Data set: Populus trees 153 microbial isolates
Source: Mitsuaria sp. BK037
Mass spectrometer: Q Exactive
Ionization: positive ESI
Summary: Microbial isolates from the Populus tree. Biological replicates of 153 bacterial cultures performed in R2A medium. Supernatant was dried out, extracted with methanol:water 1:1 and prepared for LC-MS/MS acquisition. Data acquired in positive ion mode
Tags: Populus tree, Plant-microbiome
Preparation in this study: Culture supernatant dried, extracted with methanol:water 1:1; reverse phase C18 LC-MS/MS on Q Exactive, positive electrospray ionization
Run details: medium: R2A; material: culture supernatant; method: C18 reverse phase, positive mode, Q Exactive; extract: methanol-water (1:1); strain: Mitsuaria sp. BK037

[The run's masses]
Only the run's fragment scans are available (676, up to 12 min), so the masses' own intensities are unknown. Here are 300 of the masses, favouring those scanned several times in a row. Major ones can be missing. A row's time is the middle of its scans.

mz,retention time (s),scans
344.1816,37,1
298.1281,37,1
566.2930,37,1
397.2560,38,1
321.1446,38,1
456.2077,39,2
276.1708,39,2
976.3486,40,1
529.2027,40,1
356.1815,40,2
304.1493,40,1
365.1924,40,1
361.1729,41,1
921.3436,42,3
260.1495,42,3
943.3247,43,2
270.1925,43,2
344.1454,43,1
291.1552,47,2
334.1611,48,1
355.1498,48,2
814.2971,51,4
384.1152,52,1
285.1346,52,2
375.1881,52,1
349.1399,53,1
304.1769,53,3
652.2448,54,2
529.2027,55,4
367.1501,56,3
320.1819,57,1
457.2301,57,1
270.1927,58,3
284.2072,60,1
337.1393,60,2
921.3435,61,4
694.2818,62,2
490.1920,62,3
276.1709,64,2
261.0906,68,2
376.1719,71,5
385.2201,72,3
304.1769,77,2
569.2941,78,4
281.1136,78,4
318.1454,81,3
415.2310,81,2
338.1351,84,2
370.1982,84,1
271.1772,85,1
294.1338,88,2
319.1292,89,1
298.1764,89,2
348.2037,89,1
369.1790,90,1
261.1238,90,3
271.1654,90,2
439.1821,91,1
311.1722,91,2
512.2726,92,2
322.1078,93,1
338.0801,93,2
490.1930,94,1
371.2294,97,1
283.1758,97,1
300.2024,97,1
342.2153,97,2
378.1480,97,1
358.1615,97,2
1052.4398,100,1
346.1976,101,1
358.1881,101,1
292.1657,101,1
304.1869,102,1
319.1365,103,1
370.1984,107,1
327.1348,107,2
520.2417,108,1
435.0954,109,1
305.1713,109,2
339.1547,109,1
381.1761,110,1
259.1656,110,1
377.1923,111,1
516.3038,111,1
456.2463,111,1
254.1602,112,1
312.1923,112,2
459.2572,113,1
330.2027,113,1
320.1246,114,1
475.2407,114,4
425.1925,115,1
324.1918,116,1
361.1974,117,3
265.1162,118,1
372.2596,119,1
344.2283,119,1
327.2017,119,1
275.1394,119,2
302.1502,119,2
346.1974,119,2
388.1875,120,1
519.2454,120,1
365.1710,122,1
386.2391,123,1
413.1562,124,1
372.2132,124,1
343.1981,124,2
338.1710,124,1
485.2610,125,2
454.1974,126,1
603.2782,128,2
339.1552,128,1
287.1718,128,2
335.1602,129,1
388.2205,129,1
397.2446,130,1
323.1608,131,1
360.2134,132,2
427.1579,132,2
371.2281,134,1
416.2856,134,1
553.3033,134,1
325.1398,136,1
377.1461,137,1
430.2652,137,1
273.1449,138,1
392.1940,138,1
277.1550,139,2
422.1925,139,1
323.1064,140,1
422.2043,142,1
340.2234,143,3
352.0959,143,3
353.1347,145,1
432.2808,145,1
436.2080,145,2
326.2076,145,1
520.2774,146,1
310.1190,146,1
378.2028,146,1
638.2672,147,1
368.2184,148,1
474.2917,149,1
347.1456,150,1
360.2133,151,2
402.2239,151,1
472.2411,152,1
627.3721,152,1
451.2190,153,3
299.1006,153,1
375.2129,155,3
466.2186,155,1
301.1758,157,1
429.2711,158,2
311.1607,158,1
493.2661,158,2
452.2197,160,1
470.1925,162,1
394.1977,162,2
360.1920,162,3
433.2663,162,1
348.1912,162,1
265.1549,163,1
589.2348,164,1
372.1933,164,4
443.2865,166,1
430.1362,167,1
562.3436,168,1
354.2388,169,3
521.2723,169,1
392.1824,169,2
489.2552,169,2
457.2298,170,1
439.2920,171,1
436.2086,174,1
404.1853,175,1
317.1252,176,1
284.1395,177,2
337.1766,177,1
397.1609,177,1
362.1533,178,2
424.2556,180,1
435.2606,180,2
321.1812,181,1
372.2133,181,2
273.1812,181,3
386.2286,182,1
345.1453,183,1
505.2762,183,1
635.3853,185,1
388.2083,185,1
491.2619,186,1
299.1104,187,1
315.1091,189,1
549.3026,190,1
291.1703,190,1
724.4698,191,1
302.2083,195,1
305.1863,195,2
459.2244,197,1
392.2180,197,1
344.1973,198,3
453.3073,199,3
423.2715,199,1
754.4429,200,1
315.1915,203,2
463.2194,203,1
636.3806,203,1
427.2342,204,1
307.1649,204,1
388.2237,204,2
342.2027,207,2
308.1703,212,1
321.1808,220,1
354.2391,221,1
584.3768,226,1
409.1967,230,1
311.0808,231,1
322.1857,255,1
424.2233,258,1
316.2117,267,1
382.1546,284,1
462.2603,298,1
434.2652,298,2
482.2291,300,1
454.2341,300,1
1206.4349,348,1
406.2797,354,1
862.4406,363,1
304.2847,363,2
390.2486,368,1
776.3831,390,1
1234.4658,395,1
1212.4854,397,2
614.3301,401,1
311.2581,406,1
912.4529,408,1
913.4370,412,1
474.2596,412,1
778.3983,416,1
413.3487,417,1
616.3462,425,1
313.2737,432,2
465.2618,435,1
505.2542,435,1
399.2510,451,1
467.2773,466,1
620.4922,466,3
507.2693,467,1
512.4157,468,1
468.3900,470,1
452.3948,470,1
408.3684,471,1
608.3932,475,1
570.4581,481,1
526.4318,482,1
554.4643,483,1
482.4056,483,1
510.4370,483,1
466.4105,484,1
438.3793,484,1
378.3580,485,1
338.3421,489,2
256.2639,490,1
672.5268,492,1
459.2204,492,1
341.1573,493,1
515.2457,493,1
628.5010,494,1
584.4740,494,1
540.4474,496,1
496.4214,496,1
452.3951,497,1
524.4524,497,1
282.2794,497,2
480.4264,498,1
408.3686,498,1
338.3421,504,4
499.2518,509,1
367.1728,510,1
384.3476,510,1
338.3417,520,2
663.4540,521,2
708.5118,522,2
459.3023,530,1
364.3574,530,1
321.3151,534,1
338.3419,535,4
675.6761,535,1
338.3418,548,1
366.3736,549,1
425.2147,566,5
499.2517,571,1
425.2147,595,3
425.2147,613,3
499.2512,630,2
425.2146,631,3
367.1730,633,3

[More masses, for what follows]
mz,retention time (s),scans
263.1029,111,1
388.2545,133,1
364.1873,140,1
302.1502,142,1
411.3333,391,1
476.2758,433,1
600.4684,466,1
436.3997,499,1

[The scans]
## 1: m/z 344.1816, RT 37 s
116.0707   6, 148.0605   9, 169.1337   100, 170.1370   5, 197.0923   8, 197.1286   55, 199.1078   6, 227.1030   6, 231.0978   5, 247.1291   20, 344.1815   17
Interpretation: Tentatively Pro-Val-Glu, CC(C)C(NC(=O)C1CCCN1)C(=O)NC(CCC(=O)O)C(=O)O or a related isomer (C15H25N3O6, [M+H]+).
Assigned peaks: 344.1815 = C15H26N3O6+ (precursor); 247.1291 = C10H19N2O5+; 231.0978 = C9H15N2O5+; 227.1030 = C10H15N2O4+; 199.1078 = C9H15N2O3+; 197.1286 = C10H17N2O2+; 197.0923 = C9H13N2O3+; 169.1337 = C9H17N2O+; 148.0605 = C5H10NO4+; 116.0707 = C5H10NO2+

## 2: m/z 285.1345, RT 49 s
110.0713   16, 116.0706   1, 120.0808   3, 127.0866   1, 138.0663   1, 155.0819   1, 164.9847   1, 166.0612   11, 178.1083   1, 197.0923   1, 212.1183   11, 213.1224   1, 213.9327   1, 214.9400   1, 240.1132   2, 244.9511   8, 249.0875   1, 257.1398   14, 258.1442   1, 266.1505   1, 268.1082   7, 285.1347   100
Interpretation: Tentatively CYCLO(-HIS-PHE), O=C1NC(Cc2cnc[nH]2)C(=O)NC1Cc1ccccc1 or a related isomer (C15H16N4O2, [M+H]+).
Assigned peaks: 285.1347 = C15H17N4O2+ (precursor); 268.1082 = C15H14N3O2+; 257.1398 = C14H17N4O+; 240.1132 = C14H14N3O+; 212.1183 = C13H14N3+; 166.0612 = C7H8N3O2+; 155.0819 = C7H11N2O2+; 138.0663 = C6H8N3O+; 127.0866 = C6H11N2O+; 120.0808 = C8H10N+; 116.0706 = C5H10NO2+; 110.0713 = C5H8N3+

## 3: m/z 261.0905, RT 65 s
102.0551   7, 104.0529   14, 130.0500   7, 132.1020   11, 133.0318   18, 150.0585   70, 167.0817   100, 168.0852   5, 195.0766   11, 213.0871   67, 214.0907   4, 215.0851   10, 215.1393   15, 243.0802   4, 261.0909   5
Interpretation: Formula C10H16N2O4S, ion [M+H]+. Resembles PyroGlu-Met (O=C(NC(CCSC)C(=O)O)C1CCC(=O)N1) but not peak for peak; possibly an isomer.
Assigned peaks: 261.0909 = C10H17N2O4S+ (precursor); 243.0802 = C10H15N2O3S+; 215.0851 = C9H15N2O2S+; 213.0871 = C9H13N2O4+; 195.0766 = C9H11N2O3+; 167.0817 = C8H11N2O2+; 150.0585 = C5H12NO2S+; 133.0318 = C5H9O2S+; 132.1020 = C6H14NO2+; 130.0500 = C5H8NO3+; 104.0529 = C4H10NS+; 102.0551 = C4H8NO2+

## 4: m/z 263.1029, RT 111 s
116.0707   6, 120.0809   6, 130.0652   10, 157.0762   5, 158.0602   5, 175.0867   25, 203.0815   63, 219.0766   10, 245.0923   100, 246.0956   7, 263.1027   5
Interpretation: Tentatively O=C(O)CC1NC(=O)C(Cc2ccccc2)NC1=O or a related isomer (C13H14N2O4, [M+H]+).
Assigned peaks: 263.1027 = C13H15N2O4+ (precursor); 245.0923 = C13H13N2O3+; 219.0766 = C11H11N2O3+; 203.0815 = C11H11N2O2+; 175.0867 = C10H11N2O+; 158.0602 = C10H8NO+; 157.0762 = C10H9N2+; 130.0652 = C9H8N+; 120.0809 = C8H10N+; 116.0707 = C5H10NO2+

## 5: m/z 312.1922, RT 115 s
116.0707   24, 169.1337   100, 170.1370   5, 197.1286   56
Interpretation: Tentatively Pro-Val-Pro, CC(C)C(NC(=O)C1CCCN1)C(=O)N1CCCC1C(=O)O or a related isomer (C15H25N3O4, [M+H]+).
Ranked candidates for C15H25N3O4 [M+H]+: Pro-Val-Pro, CC(C)C(NC(=O)C1CCCN1)C(=O)N1CCCC1C(=O)O, p=0.30; Val-pro-pro, CC(C)C(N)C(=O)N1CCCC1C(=O)N1CCCC1C(=O)O, p=0.11; something else, p=0.59
Assigned peaks: 197.1286 = C10H17N2O2+; 169.1337 = C9H17N2O+; 116.0707 = C5H10NO2+

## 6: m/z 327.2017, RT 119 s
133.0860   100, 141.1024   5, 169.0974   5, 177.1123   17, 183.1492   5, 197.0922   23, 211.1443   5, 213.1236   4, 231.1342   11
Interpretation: Best structure, with high confidence: heptaethylene glycol, OCCOCCOCCOCCOCCOCCOCCO (C14H30O8, [M+H]+).
Ranked candidates for C14H30O8 [M+H]+: heptaethylene glycol, OCCOCCOCCOCCOCCOCCOCCO, p=1.00; something else, p=0.00
Assigned peaks: 177.1123 = C8H17O4+; 133.0860 = C6H13O3+

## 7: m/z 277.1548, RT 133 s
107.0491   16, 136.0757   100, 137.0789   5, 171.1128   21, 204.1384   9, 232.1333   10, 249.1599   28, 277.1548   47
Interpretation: [M+H]+ of C15H20N2O3. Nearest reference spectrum Cyclo(Tyr-Leu), CC(C)CC1NC(=O)C(Cc2ccc(O)cc2)NC1=O; the fit is partial, so an isomer is as likely.
Assigned peaks: 277.1548 = C15H21N2O3+ (precursor); 249.1599 = C14H21N2O2+; 232.1333 = C14H18NO2+; 171.1128 = C8H15N2O2+; 136.0757 = C8H10NO+; 107.0491 = C7H7O+

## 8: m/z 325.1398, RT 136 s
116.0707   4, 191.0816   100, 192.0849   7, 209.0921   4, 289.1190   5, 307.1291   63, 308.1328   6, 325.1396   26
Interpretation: Tentatively Quinoxalinedione + 2Methyl +, Cc1cc2[nH]c(=O)c(=O)n(CC(O)C(O)C(O)CO)c2cc1C (C15H20N2O6, [M+H]+). Class: Diazanaphthalenes.
Ranked candidates for C15H20N2O6 [M+H]+: Quinoxalinedione + 2Methyl +, Cc1cc2[nH]c(=O)c(=O)n(CC(O)C(O)C(O)CO)c2cc1C, p=0.56; CC1NC(=O)c2ccccc2N(CC(O)C(O)C(O)CO)C1=O, p=0.04; Cc1cc2[nH]c(=O)c(=O)[nH]c2c(CC(O)C(O)C(O)CO)c1C, p=0.04; something else, p=0.36
Assigned peaks: 325.1396 = C15H21N2O6+ (precursor); 307.1291 = C15H19N2O5+; 289.1190 = C15H17N2O4+; 209.0921 = C10H13N2O3+; 191.0816 = C10H11N2O2+; 116.0707 = C5H10NO2+

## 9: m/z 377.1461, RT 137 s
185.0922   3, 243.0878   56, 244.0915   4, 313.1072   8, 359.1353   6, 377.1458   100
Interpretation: [M+H]+ of C17H20N4O6, probably Riboflavin, Cc1cc2nc3c(=O)[nH]c(=O)nc-3n(CC(O)C(O)C(O)CO)c2cc1C.
Ranked candidates for C17H20N4O6 [M+H]+: Riboflavin, Cc1cc2nc3c(=O)[nH]c(=O)nc-3n(CC(O)C(O)C(O)CO)c2cc1C, p=0.89; something else, p=0.11
Assigned peaks: 377.1458 = C17H21N4O6+ (precursor); 359.1353 = C17H19N4O5+; 313.1072 = C16H15N3O4+•; 243.0878 = C12H11N4O2+; 185.0922 = C8H13N2O3+

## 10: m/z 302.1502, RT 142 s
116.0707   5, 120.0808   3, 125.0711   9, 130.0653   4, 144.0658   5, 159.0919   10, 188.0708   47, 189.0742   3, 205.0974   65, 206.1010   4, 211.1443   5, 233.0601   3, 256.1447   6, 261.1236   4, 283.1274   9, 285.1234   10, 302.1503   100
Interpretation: Tentatively prolyltryptophan, O=C(O)C(Cc1c[nH]c2ccccc12)NC(=O)C1CCCN1 or a related isomer (C16H19N3O3, [M+H]+).
Ranked candidates for C16H19N3O3 [M+H]+: prolyltryptophan, O=C(O)C(Cc1c[nH]c2ccccc12)NC(=O)C1CCCN1, p=0.35; something else, p=0.65
Assigned peaks: 302.1503 = C16H20N3O3+ (precursor); 285.1234 = C16H17N2O3+; 261.1236 = C14H17N2O3+; 256.1447 = C15H18N3O+; 205.0974 = C11H13N2O2+; 188.0708 = C11H10NO2+; 159.0919 = C10H11N2+; 144.0658 = C6H10NO3+; 130.0653 = C9H8N+; 125.0711 = C6H9N2O+; 120.0808 = C8H10N+; 116.0707 = C5H10NO2+

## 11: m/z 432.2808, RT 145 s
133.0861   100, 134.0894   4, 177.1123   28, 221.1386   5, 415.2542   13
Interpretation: Best structure, with high confidence: Nonaethylene glycol, OCCOCCOCCOCCOCCOCCOCCOCCOCCO (C18H38O10, [M+NH4]+).
Ranked candidates for C18H38O10 [M+NH4]+: Nonaethylene glycol, OCCOCCOCCOCCOCCOCCOCCOCCOCCO, p=0.92; something else, p=0.08
Assigned peaks: 415.2542 = C18H39O10+; 221.1386 = C10H21O5+; 177.1123 = C8H17O4+; 133.0861 = C6H13O3+

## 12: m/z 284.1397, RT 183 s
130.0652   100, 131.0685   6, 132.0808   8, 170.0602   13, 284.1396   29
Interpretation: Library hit: cyclo(L-Trp-L-Pro); C16H17N3O2; [M+H]+; O=C1NC(Cc2c[nH]c3ccccc23)C(=O)N2CCCC12.
Assigned peaks: 284.1396 = C16H18N3O2+ (precursor); 170.0602 = C11H8NO+; 132.0808 = C9H10N+; 130.0652 = C9H8N+ indolylmethyl (quinolinium)

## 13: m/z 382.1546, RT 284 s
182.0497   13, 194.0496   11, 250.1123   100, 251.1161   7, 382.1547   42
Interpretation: [M+H]+ of C16H23N5O4S, probably CSc1nc(NCC=C(C)C)c2ncn(C3OC(CO)C(O)C3O)c2n1. Class: Purine nucleosides.
Ranked candidates for C16H23N5O4S [M+H]+: CSc1nc(NCC=C(C)C)c2ncn(C3OC(CO)C(O)C3O)c2n1, p=0.74; something else, p=0.26
Assigned peaks: 382.1547 = C16H24N5O4S+ (precursor); 250.1123 = C11H16N5S+; 194.0496 = C7H8N5S+; 182.0497 = C6H8N5S+

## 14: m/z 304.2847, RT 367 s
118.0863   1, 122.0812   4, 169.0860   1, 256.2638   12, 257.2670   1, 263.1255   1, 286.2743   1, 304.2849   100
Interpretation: Tentatively N,N-bis(2-hydroxyethyl)tridecan-1-amine oxide, CCCCCCCCCCCCC[N+]([O-])(CCO)CCO or a related isomer (C17H37NO3, [M+H]+).
Assigned peaks: 304.2849 = C17H38NO3+ (precursor); 286.2743 = C17H36NO2+; 256.2638 = C16H34NO+; 122.0812 = C4H12NO3+; 118.0863 = C5H12NO2+

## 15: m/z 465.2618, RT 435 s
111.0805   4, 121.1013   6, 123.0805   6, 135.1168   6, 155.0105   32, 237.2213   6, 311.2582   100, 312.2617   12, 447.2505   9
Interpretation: Tentatively the lipid LPG 16:1 (C22H43O9P, [M+H-H2O]+).
Assigned peaks: 447.2505 = C22H40O7P+; 311.2582 = C19H35O3+; 237.2213 = C16H29O+; 155.0105 = C3H8O5P+; 135.1168 = C10H15+; 123.0805 = C8H11O+; 121.1013 = C9H13+; 111.0805 = C7H11O+

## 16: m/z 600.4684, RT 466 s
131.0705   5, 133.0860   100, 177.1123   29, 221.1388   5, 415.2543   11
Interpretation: Likely Polidocanol, CCCCCCCCCCCCOCCOCCOCCOCCOCCOCCOCCOCCOCCO or a close isomer (C30H62O10, [M+NH4]+).
Assigned peaks: 415.2543 = C18H39O10+; 221.1388 = C10H21O5+; 177.1123 = C8H17O4+; 133.0860 = C6H13O3+; 131.0705 = C6H11O3+

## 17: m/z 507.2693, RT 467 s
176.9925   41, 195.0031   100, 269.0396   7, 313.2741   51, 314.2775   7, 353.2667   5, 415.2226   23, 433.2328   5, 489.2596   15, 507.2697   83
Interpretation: Lipid LPG 16:0 (C22H45O9P, [M+Na]+); chains and positions are not fixed.
Assigned peaks: 507.2697 = C22H45NaO9P+ (precursor); 489.2596 = C22H43NaO8P+; 433.2328 = C19H39NaO7P+; 415.2226 = C19H37NaO6P+; 353.2667 = C19H38NaO4+; 313.2741 = C19H37O3+; 195.0031 = C3H9NaO6P+; 176.9925 = C3H7NaO5P+

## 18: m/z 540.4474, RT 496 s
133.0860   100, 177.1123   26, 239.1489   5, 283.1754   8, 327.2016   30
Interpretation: Tentatively CCCCCCCCCCCCCCOCCOCCOCCOCCOCCOCCOCCO or a related isomer (C28H58O8, [M+NH4]+).
Assigned peaks: 327.2016 = C14H31O8+; 283.1754 = C12H27O7+; 239.1489 = C10H23O6+

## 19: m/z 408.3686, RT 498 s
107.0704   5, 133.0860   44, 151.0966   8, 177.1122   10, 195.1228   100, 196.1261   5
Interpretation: Tentatively 2-[2-[2-(2-tetradecoxyethoxy)ethoxy]ethoxy]ethanol, CCCCCCCCCCCCCCOCCOCCOCCOCCO or a related isomer (C22H46O5, [M+NH4]+).
Assigned peaks: 195.1228 = C8H19O5+; 151.0966 = C6H15O4+; 107.0704 = C4H11O3+

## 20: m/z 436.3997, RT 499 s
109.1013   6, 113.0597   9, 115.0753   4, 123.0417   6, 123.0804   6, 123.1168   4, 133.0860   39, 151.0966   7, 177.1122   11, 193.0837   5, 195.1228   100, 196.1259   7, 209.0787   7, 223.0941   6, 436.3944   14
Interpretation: Tentatively 2-[2-[2-(2-hexadecoxyethoxy)ethoxy]ethoxy]ethanol, CCCCCCCCCCCCCCCCOCCOCCOCCOCCO or a related isomer (C24H50O5, [M+NH4]+). Class: Organooxygen compounds.
Assigned peaks: 195.1228 = C8H19O5+; 151.0966 = C6H15O4+; 123.1168 = C9H15+; 123.0804 = C8H11O+; 115.0753 = C6H11O2+; 113.0597 = C6H9O2+; 109.1013 = C8H13+

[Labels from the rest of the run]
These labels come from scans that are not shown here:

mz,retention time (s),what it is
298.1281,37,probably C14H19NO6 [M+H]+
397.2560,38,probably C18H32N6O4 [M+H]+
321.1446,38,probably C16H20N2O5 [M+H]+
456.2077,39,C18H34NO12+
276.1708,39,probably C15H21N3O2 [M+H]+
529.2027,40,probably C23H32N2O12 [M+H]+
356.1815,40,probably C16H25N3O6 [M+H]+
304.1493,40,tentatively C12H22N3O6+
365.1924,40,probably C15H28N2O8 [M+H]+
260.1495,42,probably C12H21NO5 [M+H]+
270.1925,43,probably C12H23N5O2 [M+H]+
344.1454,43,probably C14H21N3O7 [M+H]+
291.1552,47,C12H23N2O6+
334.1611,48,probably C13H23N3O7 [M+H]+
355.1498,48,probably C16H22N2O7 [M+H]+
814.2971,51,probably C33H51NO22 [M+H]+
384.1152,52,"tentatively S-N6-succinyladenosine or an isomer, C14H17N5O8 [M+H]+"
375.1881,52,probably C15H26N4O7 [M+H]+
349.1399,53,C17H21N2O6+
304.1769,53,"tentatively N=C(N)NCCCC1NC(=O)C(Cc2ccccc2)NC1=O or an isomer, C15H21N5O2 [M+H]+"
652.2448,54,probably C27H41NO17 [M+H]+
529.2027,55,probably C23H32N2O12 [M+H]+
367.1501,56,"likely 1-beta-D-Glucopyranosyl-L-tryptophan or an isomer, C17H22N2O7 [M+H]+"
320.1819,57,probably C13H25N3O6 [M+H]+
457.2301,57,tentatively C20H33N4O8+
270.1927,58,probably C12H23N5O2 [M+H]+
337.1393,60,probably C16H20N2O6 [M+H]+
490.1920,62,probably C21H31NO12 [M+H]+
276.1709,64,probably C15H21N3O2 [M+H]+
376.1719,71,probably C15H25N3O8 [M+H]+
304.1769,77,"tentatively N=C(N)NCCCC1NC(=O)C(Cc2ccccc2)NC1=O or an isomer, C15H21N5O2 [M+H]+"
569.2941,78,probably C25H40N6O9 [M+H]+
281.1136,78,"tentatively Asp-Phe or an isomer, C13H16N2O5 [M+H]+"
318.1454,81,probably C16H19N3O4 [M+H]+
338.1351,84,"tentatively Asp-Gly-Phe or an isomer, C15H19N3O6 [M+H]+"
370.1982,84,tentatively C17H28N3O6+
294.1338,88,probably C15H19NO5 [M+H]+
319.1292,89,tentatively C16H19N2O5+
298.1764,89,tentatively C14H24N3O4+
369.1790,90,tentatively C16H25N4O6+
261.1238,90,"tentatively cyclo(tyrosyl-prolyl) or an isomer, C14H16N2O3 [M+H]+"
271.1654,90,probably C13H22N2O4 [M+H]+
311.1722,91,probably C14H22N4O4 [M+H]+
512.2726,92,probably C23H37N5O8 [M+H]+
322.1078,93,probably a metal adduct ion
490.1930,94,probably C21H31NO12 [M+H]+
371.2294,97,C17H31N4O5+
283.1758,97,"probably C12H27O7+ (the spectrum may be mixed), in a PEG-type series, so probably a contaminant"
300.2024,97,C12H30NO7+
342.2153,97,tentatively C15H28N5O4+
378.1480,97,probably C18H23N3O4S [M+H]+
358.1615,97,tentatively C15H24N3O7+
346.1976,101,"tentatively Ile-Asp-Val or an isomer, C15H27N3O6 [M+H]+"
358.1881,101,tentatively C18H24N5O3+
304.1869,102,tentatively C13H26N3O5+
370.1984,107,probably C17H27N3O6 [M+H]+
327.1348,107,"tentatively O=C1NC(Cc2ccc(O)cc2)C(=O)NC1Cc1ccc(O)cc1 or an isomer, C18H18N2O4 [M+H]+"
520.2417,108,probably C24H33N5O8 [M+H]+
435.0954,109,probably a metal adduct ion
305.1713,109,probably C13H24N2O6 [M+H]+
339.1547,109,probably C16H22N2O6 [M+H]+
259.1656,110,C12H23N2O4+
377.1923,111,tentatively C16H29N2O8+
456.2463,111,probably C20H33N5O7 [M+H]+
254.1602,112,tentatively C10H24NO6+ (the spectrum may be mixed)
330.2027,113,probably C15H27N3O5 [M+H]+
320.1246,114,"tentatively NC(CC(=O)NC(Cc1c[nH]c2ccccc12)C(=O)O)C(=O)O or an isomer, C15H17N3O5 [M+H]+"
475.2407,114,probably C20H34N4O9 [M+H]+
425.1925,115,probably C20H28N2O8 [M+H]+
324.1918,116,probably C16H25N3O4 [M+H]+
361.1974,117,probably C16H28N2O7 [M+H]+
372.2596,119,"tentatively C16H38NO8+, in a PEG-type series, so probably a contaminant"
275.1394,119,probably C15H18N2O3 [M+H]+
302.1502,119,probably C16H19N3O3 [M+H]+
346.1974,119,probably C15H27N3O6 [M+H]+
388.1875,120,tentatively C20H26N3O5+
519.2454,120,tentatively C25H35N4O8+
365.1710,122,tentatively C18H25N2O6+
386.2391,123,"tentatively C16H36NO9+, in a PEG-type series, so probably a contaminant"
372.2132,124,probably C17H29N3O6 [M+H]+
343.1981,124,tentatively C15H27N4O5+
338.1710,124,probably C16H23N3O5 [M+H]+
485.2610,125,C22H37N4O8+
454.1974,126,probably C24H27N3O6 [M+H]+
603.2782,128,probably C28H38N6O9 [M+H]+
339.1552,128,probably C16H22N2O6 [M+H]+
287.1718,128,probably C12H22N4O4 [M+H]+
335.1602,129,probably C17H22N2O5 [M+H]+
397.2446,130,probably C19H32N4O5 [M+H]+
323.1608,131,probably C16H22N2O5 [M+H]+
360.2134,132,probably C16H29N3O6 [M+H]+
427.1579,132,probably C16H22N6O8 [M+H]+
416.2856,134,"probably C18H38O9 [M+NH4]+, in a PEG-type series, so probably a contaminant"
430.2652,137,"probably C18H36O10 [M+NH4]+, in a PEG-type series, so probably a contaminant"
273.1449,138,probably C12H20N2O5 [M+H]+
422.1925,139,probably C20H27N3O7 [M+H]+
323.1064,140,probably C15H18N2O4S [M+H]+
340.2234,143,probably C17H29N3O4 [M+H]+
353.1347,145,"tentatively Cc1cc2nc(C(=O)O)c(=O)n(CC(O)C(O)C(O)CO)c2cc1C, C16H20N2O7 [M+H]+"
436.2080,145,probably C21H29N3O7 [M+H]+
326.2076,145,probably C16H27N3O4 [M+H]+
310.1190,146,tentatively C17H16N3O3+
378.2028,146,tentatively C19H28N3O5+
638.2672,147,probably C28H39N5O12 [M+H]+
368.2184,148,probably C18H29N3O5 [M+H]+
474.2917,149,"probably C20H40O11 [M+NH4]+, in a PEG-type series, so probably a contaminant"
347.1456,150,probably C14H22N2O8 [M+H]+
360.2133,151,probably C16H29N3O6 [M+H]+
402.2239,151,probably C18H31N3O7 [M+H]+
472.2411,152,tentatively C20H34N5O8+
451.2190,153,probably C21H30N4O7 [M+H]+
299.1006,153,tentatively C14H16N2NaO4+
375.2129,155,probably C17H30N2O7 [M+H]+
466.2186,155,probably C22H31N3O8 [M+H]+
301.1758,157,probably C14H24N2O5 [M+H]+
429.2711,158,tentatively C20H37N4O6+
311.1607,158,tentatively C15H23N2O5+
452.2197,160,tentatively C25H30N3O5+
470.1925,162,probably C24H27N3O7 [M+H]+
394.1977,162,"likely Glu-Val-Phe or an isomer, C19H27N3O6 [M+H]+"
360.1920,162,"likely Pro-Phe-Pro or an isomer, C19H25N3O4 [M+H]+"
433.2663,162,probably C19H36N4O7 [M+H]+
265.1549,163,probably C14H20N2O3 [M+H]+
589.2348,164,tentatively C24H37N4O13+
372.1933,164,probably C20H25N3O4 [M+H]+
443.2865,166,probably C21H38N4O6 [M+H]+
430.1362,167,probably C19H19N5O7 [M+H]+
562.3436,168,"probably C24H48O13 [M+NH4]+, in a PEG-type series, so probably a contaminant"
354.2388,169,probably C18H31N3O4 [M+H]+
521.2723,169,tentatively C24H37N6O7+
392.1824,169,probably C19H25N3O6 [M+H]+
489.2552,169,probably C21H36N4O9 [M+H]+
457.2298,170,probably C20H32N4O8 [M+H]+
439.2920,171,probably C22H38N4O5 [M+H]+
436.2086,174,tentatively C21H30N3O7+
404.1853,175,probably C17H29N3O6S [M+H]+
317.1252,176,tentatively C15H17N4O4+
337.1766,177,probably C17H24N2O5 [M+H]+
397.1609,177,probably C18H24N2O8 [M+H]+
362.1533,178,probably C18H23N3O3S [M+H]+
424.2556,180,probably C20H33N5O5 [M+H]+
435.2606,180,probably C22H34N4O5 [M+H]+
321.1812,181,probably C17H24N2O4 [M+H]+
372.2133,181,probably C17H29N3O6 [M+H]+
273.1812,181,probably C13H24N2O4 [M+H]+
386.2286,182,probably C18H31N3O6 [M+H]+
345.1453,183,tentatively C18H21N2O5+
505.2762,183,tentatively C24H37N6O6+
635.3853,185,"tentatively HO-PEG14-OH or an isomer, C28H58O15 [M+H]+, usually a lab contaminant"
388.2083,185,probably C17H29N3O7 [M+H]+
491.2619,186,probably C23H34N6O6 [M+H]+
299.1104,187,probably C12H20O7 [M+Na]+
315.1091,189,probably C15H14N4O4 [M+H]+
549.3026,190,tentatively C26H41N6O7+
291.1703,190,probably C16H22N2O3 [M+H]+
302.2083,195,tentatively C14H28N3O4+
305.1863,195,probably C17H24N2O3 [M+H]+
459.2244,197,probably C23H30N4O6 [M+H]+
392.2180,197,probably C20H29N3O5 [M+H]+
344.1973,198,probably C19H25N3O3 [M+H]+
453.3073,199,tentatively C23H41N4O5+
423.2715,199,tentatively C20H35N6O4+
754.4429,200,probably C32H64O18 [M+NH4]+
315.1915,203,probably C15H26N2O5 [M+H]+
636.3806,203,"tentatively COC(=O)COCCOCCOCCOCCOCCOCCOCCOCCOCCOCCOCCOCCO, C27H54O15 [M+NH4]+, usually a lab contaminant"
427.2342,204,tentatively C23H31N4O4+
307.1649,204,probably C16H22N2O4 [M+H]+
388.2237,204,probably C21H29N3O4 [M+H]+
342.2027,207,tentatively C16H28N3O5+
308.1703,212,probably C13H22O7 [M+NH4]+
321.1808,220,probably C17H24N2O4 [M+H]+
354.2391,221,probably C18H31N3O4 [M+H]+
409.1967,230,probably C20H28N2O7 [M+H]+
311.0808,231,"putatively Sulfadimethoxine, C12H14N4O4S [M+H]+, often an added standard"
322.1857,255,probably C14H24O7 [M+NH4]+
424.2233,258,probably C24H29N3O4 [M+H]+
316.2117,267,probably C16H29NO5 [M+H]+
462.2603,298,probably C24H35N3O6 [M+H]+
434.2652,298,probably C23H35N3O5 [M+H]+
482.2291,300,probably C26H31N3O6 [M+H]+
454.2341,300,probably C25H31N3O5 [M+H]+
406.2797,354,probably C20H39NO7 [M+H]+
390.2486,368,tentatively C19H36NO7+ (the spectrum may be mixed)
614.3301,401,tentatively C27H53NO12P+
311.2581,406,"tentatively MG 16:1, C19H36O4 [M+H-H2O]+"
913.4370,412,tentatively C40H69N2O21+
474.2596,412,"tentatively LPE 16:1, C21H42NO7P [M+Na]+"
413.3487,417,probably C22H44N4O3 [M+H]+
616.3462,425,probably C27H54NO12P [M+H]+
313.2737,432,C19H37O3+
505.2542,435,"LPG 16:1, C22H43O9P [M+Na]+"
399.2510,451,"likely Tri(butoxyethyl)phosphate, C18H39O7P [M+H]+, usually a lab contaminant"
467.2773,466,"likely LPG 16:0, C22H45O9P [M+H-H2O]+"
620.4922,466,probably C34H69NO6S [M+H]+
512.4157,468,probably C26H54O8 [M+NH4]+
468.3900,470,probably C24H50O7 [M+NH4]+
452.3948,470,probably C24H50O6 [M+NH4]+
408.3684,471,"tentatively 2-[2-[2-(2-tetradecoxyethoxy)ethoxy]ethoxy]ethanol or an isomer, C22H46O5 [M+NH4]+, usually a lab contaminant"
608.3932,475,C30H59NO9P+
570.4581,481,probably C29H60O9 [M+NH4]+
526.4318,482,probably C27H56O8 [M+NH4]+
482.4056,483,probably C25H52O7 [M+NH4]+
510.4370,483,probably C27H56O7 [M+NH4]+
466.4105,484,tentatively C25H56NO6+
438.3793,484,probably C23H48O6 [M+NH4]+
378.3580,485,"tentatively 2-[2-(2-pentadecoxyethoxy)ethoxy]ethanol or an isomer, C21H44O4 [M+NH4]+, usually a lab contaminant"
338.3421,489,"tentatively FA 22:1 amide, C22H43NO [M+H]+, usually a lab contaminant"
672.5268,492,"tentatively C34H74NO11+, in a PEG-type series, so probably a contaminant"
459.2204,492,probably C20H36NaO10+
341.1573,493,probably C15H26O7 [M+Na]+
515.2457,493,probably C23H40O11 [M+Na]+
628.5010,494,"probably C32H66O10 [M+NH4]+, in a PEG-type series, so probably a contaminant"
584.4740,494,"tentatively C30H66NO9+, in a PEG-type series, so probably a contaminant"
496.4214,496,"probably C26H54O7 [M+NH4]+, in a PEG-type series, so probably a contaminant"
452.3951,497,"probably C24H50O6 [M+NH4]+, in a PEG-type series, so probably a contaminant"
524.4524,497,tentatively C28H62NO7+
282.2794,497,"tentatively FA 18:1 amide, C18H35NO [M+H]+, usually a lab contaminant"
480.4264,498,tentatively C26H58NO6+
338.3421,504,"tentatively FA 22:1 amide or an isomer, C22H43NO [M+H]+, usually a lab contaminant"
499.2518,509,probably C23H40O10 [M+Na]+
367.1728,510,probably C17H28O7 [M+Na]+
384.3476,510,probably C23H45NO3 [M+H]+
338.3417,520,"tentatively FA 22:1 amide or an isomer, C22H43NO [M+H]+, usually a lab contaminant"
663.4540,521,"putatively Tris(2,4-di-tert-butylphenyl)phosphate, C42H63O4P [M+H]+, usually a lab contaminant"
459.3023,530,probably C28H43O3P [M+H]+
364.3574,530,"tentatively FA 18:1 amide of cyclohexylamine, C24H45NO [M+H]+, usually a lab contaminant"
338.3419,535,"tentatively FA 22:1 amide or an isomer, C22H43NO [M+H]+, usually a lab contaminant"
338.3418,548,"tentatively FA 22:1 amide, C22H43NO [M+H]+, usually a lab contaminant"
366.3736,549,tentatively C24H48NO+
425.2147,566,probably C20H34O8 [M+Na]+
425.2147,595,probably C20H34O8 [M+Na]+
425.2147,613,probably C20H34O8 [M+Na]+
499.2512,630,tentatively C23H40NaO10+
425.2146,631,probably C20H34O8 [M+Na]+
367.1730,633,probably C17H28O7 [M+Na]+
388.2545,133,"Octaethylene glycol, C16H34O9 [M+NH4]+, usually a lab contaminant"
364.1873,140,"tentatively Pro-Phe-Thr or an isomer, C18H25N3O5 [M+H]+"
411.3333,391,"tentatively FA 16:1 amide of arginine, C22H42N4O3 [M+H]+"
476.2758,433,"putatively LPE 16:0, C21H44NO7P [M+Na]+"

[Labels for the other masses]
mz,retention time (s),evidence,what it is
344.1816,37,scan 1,"tentatively Pro-Val-Glu or an isomer, C15H25N3O6 [M+H]+"
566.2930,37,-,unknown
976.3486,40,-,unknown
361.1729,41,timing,probably [M+NH4]+ of the molecule that gives 344.1454 (C14H21N3O7)
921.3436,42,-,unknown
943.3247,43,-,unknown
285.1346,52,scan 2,"tentatively CYCLO(-HIS-PHE) or an isomer, C15H16N4O2 [M+H]+"
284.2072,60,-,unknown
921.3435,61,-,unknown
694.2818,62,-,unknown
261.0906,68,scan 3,"tentatively PyroGlu-Met or an isomer, C10H16N2O4S [M+H]+"
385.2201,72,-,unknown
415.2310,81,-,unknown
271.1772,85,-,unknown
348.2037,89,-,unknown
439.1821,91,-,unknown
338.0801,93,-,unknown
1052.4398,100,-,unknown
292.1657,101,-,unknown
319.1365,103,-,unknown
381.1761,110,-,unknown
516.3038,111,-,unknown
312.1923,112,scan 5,"tentatively Pro-Val-Pro or an isomer, C15H25N3O4 [M+H]+"
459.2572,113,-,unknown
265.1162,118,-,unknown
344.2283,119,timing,"probably [M+NH4]+ of the molecule that gives 327.2017 (heptaethylene glycol), usually a lab contaminant"
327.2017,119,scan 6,"heptaethylene glycol, C14H30O8 [M+H]+, usually a lab contaminant"
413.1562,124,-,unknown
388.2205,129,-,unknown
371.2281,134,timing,"probably [M+H]+ of the molecule that gives 388.2545 (Octaethylene glycol), usually a lab contaminant"
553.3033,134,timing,probably [2M+H]+ of the molecule that gives 277.1550 (tentatively Cyclo(Tyr-Leu) or an isomer)
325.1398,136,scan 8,"tentatively Quinoxalinedione + 2Methyl +, C15H20N2O6 [M+H]+"
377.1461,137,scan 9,"likely Riboflavin, C17H20N4O6 [M+H]+"
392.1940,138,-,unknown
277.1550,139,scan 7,"tentatively Cyclo(Tyr-Leu) or an isomer, C15H20N2O3 [M+H]+"
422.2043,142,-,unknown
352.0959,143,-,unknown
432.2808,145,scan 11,"Nonaethylene glycol, C18H38O10 [M+NH4]+, usually a lab contaminant"
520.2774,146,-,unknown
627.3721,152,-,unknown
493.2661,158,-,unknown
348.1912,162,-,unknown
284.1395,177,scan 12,"putatively cyclo(L-Trp-L-Pro), C16H17N3O2 [M+H]+"
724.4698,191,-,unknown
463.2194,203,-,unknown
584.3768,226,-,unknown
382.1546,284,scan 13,"likely CSc1nc(NCC=C(C)C)c2ncn(C3OC(CO)C(O)C3O)c2n1, C16H23N5O4S [M+H]+"
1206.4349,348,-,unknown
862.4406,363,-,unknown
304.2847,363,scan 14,"tentatively N,N-bis(2-hydroxyethyl)tridecan-1-amine oxide or an isomer, C17H37NO3 [M+H]+, usually a lab contaminant"
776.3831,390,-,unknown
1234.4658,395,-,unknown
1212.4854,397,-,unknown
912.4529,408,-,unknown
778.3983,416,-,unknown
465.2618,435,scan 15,"tentatively LPG 16:1, C22H43O9P [M+H-H2O]+"
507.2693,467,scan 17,"LPG 16:0, C22H45O9P [M+Na]+"
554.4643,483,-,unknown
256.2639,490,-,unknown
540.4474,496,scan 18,"tentatively CCCCCCCCCCCCCCOCCOCCOCCOCCOCCOCCOCCO or an isomer, C28H58O8 [M+NH4]+, usually a lab contaminant"
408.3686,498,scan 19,"tentatively 2-[2-[2-(2-tetradecoxyethoxy)ethoxy]ethoxy]ethanol or an isomer, C22H46O5 [M+NH4]+, usually a lab contaminant"
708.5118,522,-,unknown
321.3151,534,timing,"probably [M+H-NH3]+ of the molecule that gives 338.3419 (tentatively FA 22:1 amide or an isomer), usually a lab contaminant"
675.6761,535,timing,"probably [2M+H]+ of the molecule that gives 338.3419 (tentatively FA 22:1 amide or an isomer), usually a lab contaminant"
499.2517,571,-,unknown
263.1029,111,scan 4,"tentatively O=C(O)CC1NC(=O)C(Cc2ccccc2)NC1=O or an isomer, C13H14N2O4 [M+H]+"
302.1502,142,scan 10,"tentatively prolyltryptophan or an isomer, C16H19N3O3 [M+H]+"
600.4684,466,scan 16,"likely Polidocanol or an isomer, C30H62O10 [M+NH4]+, usually a lab contaminant"
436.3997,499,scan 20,"tentatively 2-[2-[2-(2-hexadecoxyethoxy)ethoxy]ethoxy]ethanol or an isomer, C24H50O5 [M+NH4]+, usually a lab contaminant"

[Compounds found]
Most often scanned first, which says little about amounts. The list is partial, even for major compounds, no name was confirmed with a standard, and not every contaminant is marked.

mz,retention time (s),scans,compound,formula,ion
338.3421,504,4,"tentatively FA 22:1 amide or an isomer, usually a lab contaminant",C22H43NO,[M+H]+
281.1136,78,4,tentatively Asp-Phe or an isomer,C13H16N2O5,[M+H]+
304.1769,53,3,tentatively N=C(N)NCCCC1NC(=O)C(Cc2ccccc2)NC1=O or an isomer,C15H21N5O2,[M+H]+
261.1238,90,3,tentatively cyclo(tyrosyl-prolyl) or an isomer,C14H16N2O3,[M+H]+
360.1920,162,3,likely Pro-Phe-Pro or an isomer,C19H25N3O4,[M+H]+
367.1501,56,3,likely 1-beta-D-Glucopyranosyl-L-tryptophan or an isomer,C17H22N2O7,[M+H]+
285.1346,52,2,tentatively CYCLO(-HIS-PHE) or an isomer,C15H16N4O2,[M+H]+
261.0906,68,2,tentatively PyroGlu-Met or an isomer,C10H16N2O4S,[M+H]+
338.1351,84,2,tentatively Asp-Gly-Phe or an isomer,C15H19N3O6,[M+H]+
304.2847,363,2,"tentatively N,N-bis(2-hydroxyethyl)tridecan-1-amine oxide or an isomer, usually a lab contaminant",C17H37NO3,[M+H]+
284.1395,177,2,putatively cyclo(L-Trp-L-Pro),C16H17N3O2,[M+H]+
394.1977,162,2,likely Glu-Val-Phe or an isomer,C19H27N3O6,[M+H]+
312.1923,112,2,tentatively Pro-Val-Pro or an isomer,C15H25N3O4,[M+H]+
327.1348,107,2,tentatively O=C1NC(Cc2ccc(O)cc2)C(=O)NC1Cc1ccc(O)cc1 or an isomer,C18H18N2O4,[M+H]+
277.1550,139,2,tentatively Cyclo(Tyr-Leu) or an isomer,C15H20N2O3,[M+H]+
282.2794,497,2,"tentatively FA 18:1 amide, usually a lab contaminant",C18H35NO,[M+H]+
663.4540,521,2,"putatively Tris(2,4-di-tert-butylphenyl)phosphate, usually a lab contaminant",C42H63O4P,[M+H]+
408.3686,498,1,"tentatively 2-[2-[2-(2-tetradecoxyethoxy)ethoxy]ethoxy]ethanol or an isomer, usually a lab contaminant",C22H46O5,[M+NH4]+
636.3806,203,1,"tentatively COC(=O)COCCOCCOCCOCCOCCOCCOCCOCCOCCOCCOCCOCCO, usually a lab contaminant",C27H54O15,[M+NH4]+
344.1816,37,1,tentatively Pro-Val-Glu or an isomer,C15H25N3O6,[M+H]+
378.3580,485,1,"tentatively 2-[2-(2-pentadecoxyethoxy)ethoxy]ethanol or an isomer, usually a lab contaminant",C21H44O4,[M+NH4]+
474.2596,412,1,tentatively LPE 16:1,C21H42NO7P,[M+Na]+
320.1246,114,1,tentatively NC(CC(=O)NC(Cc1c[nH]c2ccccc12)C(=O)O)C(=O)O or an isomer,C15H17N3O5,[M+H]+
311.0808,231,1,"putatively Sulfadimethoxine, often an added standard",C12H14N4O4S,[M+H]+
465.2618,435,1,tentatively LPG 16:1,C22H43O9P,[M+H-H2O]+
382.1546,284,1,likely CSc1nc(NCC=C(C)C)c2ncn(C3OC(CO)C(O)C3O)c2n1,C16H23N5O4S,[M+H]+
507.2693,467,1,LPG 16:0,C22H45O9P,[M+Na]+
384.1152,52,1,tentatively S-N6-succinyladenosine or an isomer,C14H17N5O8,[M+H]+
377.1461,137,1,likely Riboflavin,C17H20N4O6,[M+H]+
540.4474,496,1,"tentatively CCCCCCCCCCCCCCOCCOCCOCCOCCOCCOCCOCCO or an isomer, usually a lab contaminant",C28H58O8,[M+NH4]+
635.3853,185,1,"tentatively HO-PEG14-OH or an isomer, usually a lab contaminant",C28H58O15,[M+H]+
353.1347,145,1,tentatively Cc1cc2nc(C(=O)O)c(=O)n(CC(O)C(O)C(O)CO)c2cc1C,C16H20N2O7,[M+H]+
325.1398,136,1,tentatively Quinoxalinedione + 2Methyl +,C15H20N2O6,[M+H]+
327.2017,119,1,"heptaethylene glycol, usually a lab contaminant",C14H30O8,[M+H]+
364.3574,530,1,"tentatively FA 18:1 amide of cyclohexylamine, usually a lab contaminant",C24H45NO,[M+H]+
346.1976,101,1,tentatively Ile-Asp-Val or an isomer,C15H27N3O6,[M+H]+
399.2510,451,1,"likely Tri(butoxyethyl)phosphate, usually a lab contaminant",C18H39O7P,[M+H]+
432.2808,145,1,"Nonaethylene glycol, usually a lab contaminant",C18H38O10,[M+NH4]+
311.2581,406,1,tentatively MG 16:1,C19H36O4,[M+H-H2O]+
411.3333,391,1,tentatively FA 16:1 amide of arginine,C22H42N4O3,[M+H]+
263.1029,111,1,tentatively O=C(O)CC1NC(=O)C(Cc2ccccc2)NC1=O or an isomer,C13H14N2O4,[M+H]+
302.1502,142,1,tentatively prolyltryptophan or an isomer,C16H19N3O3,[M+H]+
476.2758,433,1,putatively LPE 16:0,C21H44NO7P,[M+Na]+
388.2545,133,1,"Octaethylene glycol, usually a lab contaminant",C16H34O9,[M+NH4]+
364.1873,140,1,tentatively Pro-Phe-Thr or an isomer,C18H25N3O5,[M+H]+
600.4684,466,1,"likely Polidocanol or an isomer, usually a lab contaminant",C30H62O10,[M+NH4]+
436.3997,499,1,"tentatively 2-[2-[2-(2-hexadecoxyethoxy)ethoxy]ethoxy]ethanol or an isomer, usually a lab contaminant",C24H50O5,[M+NH4]+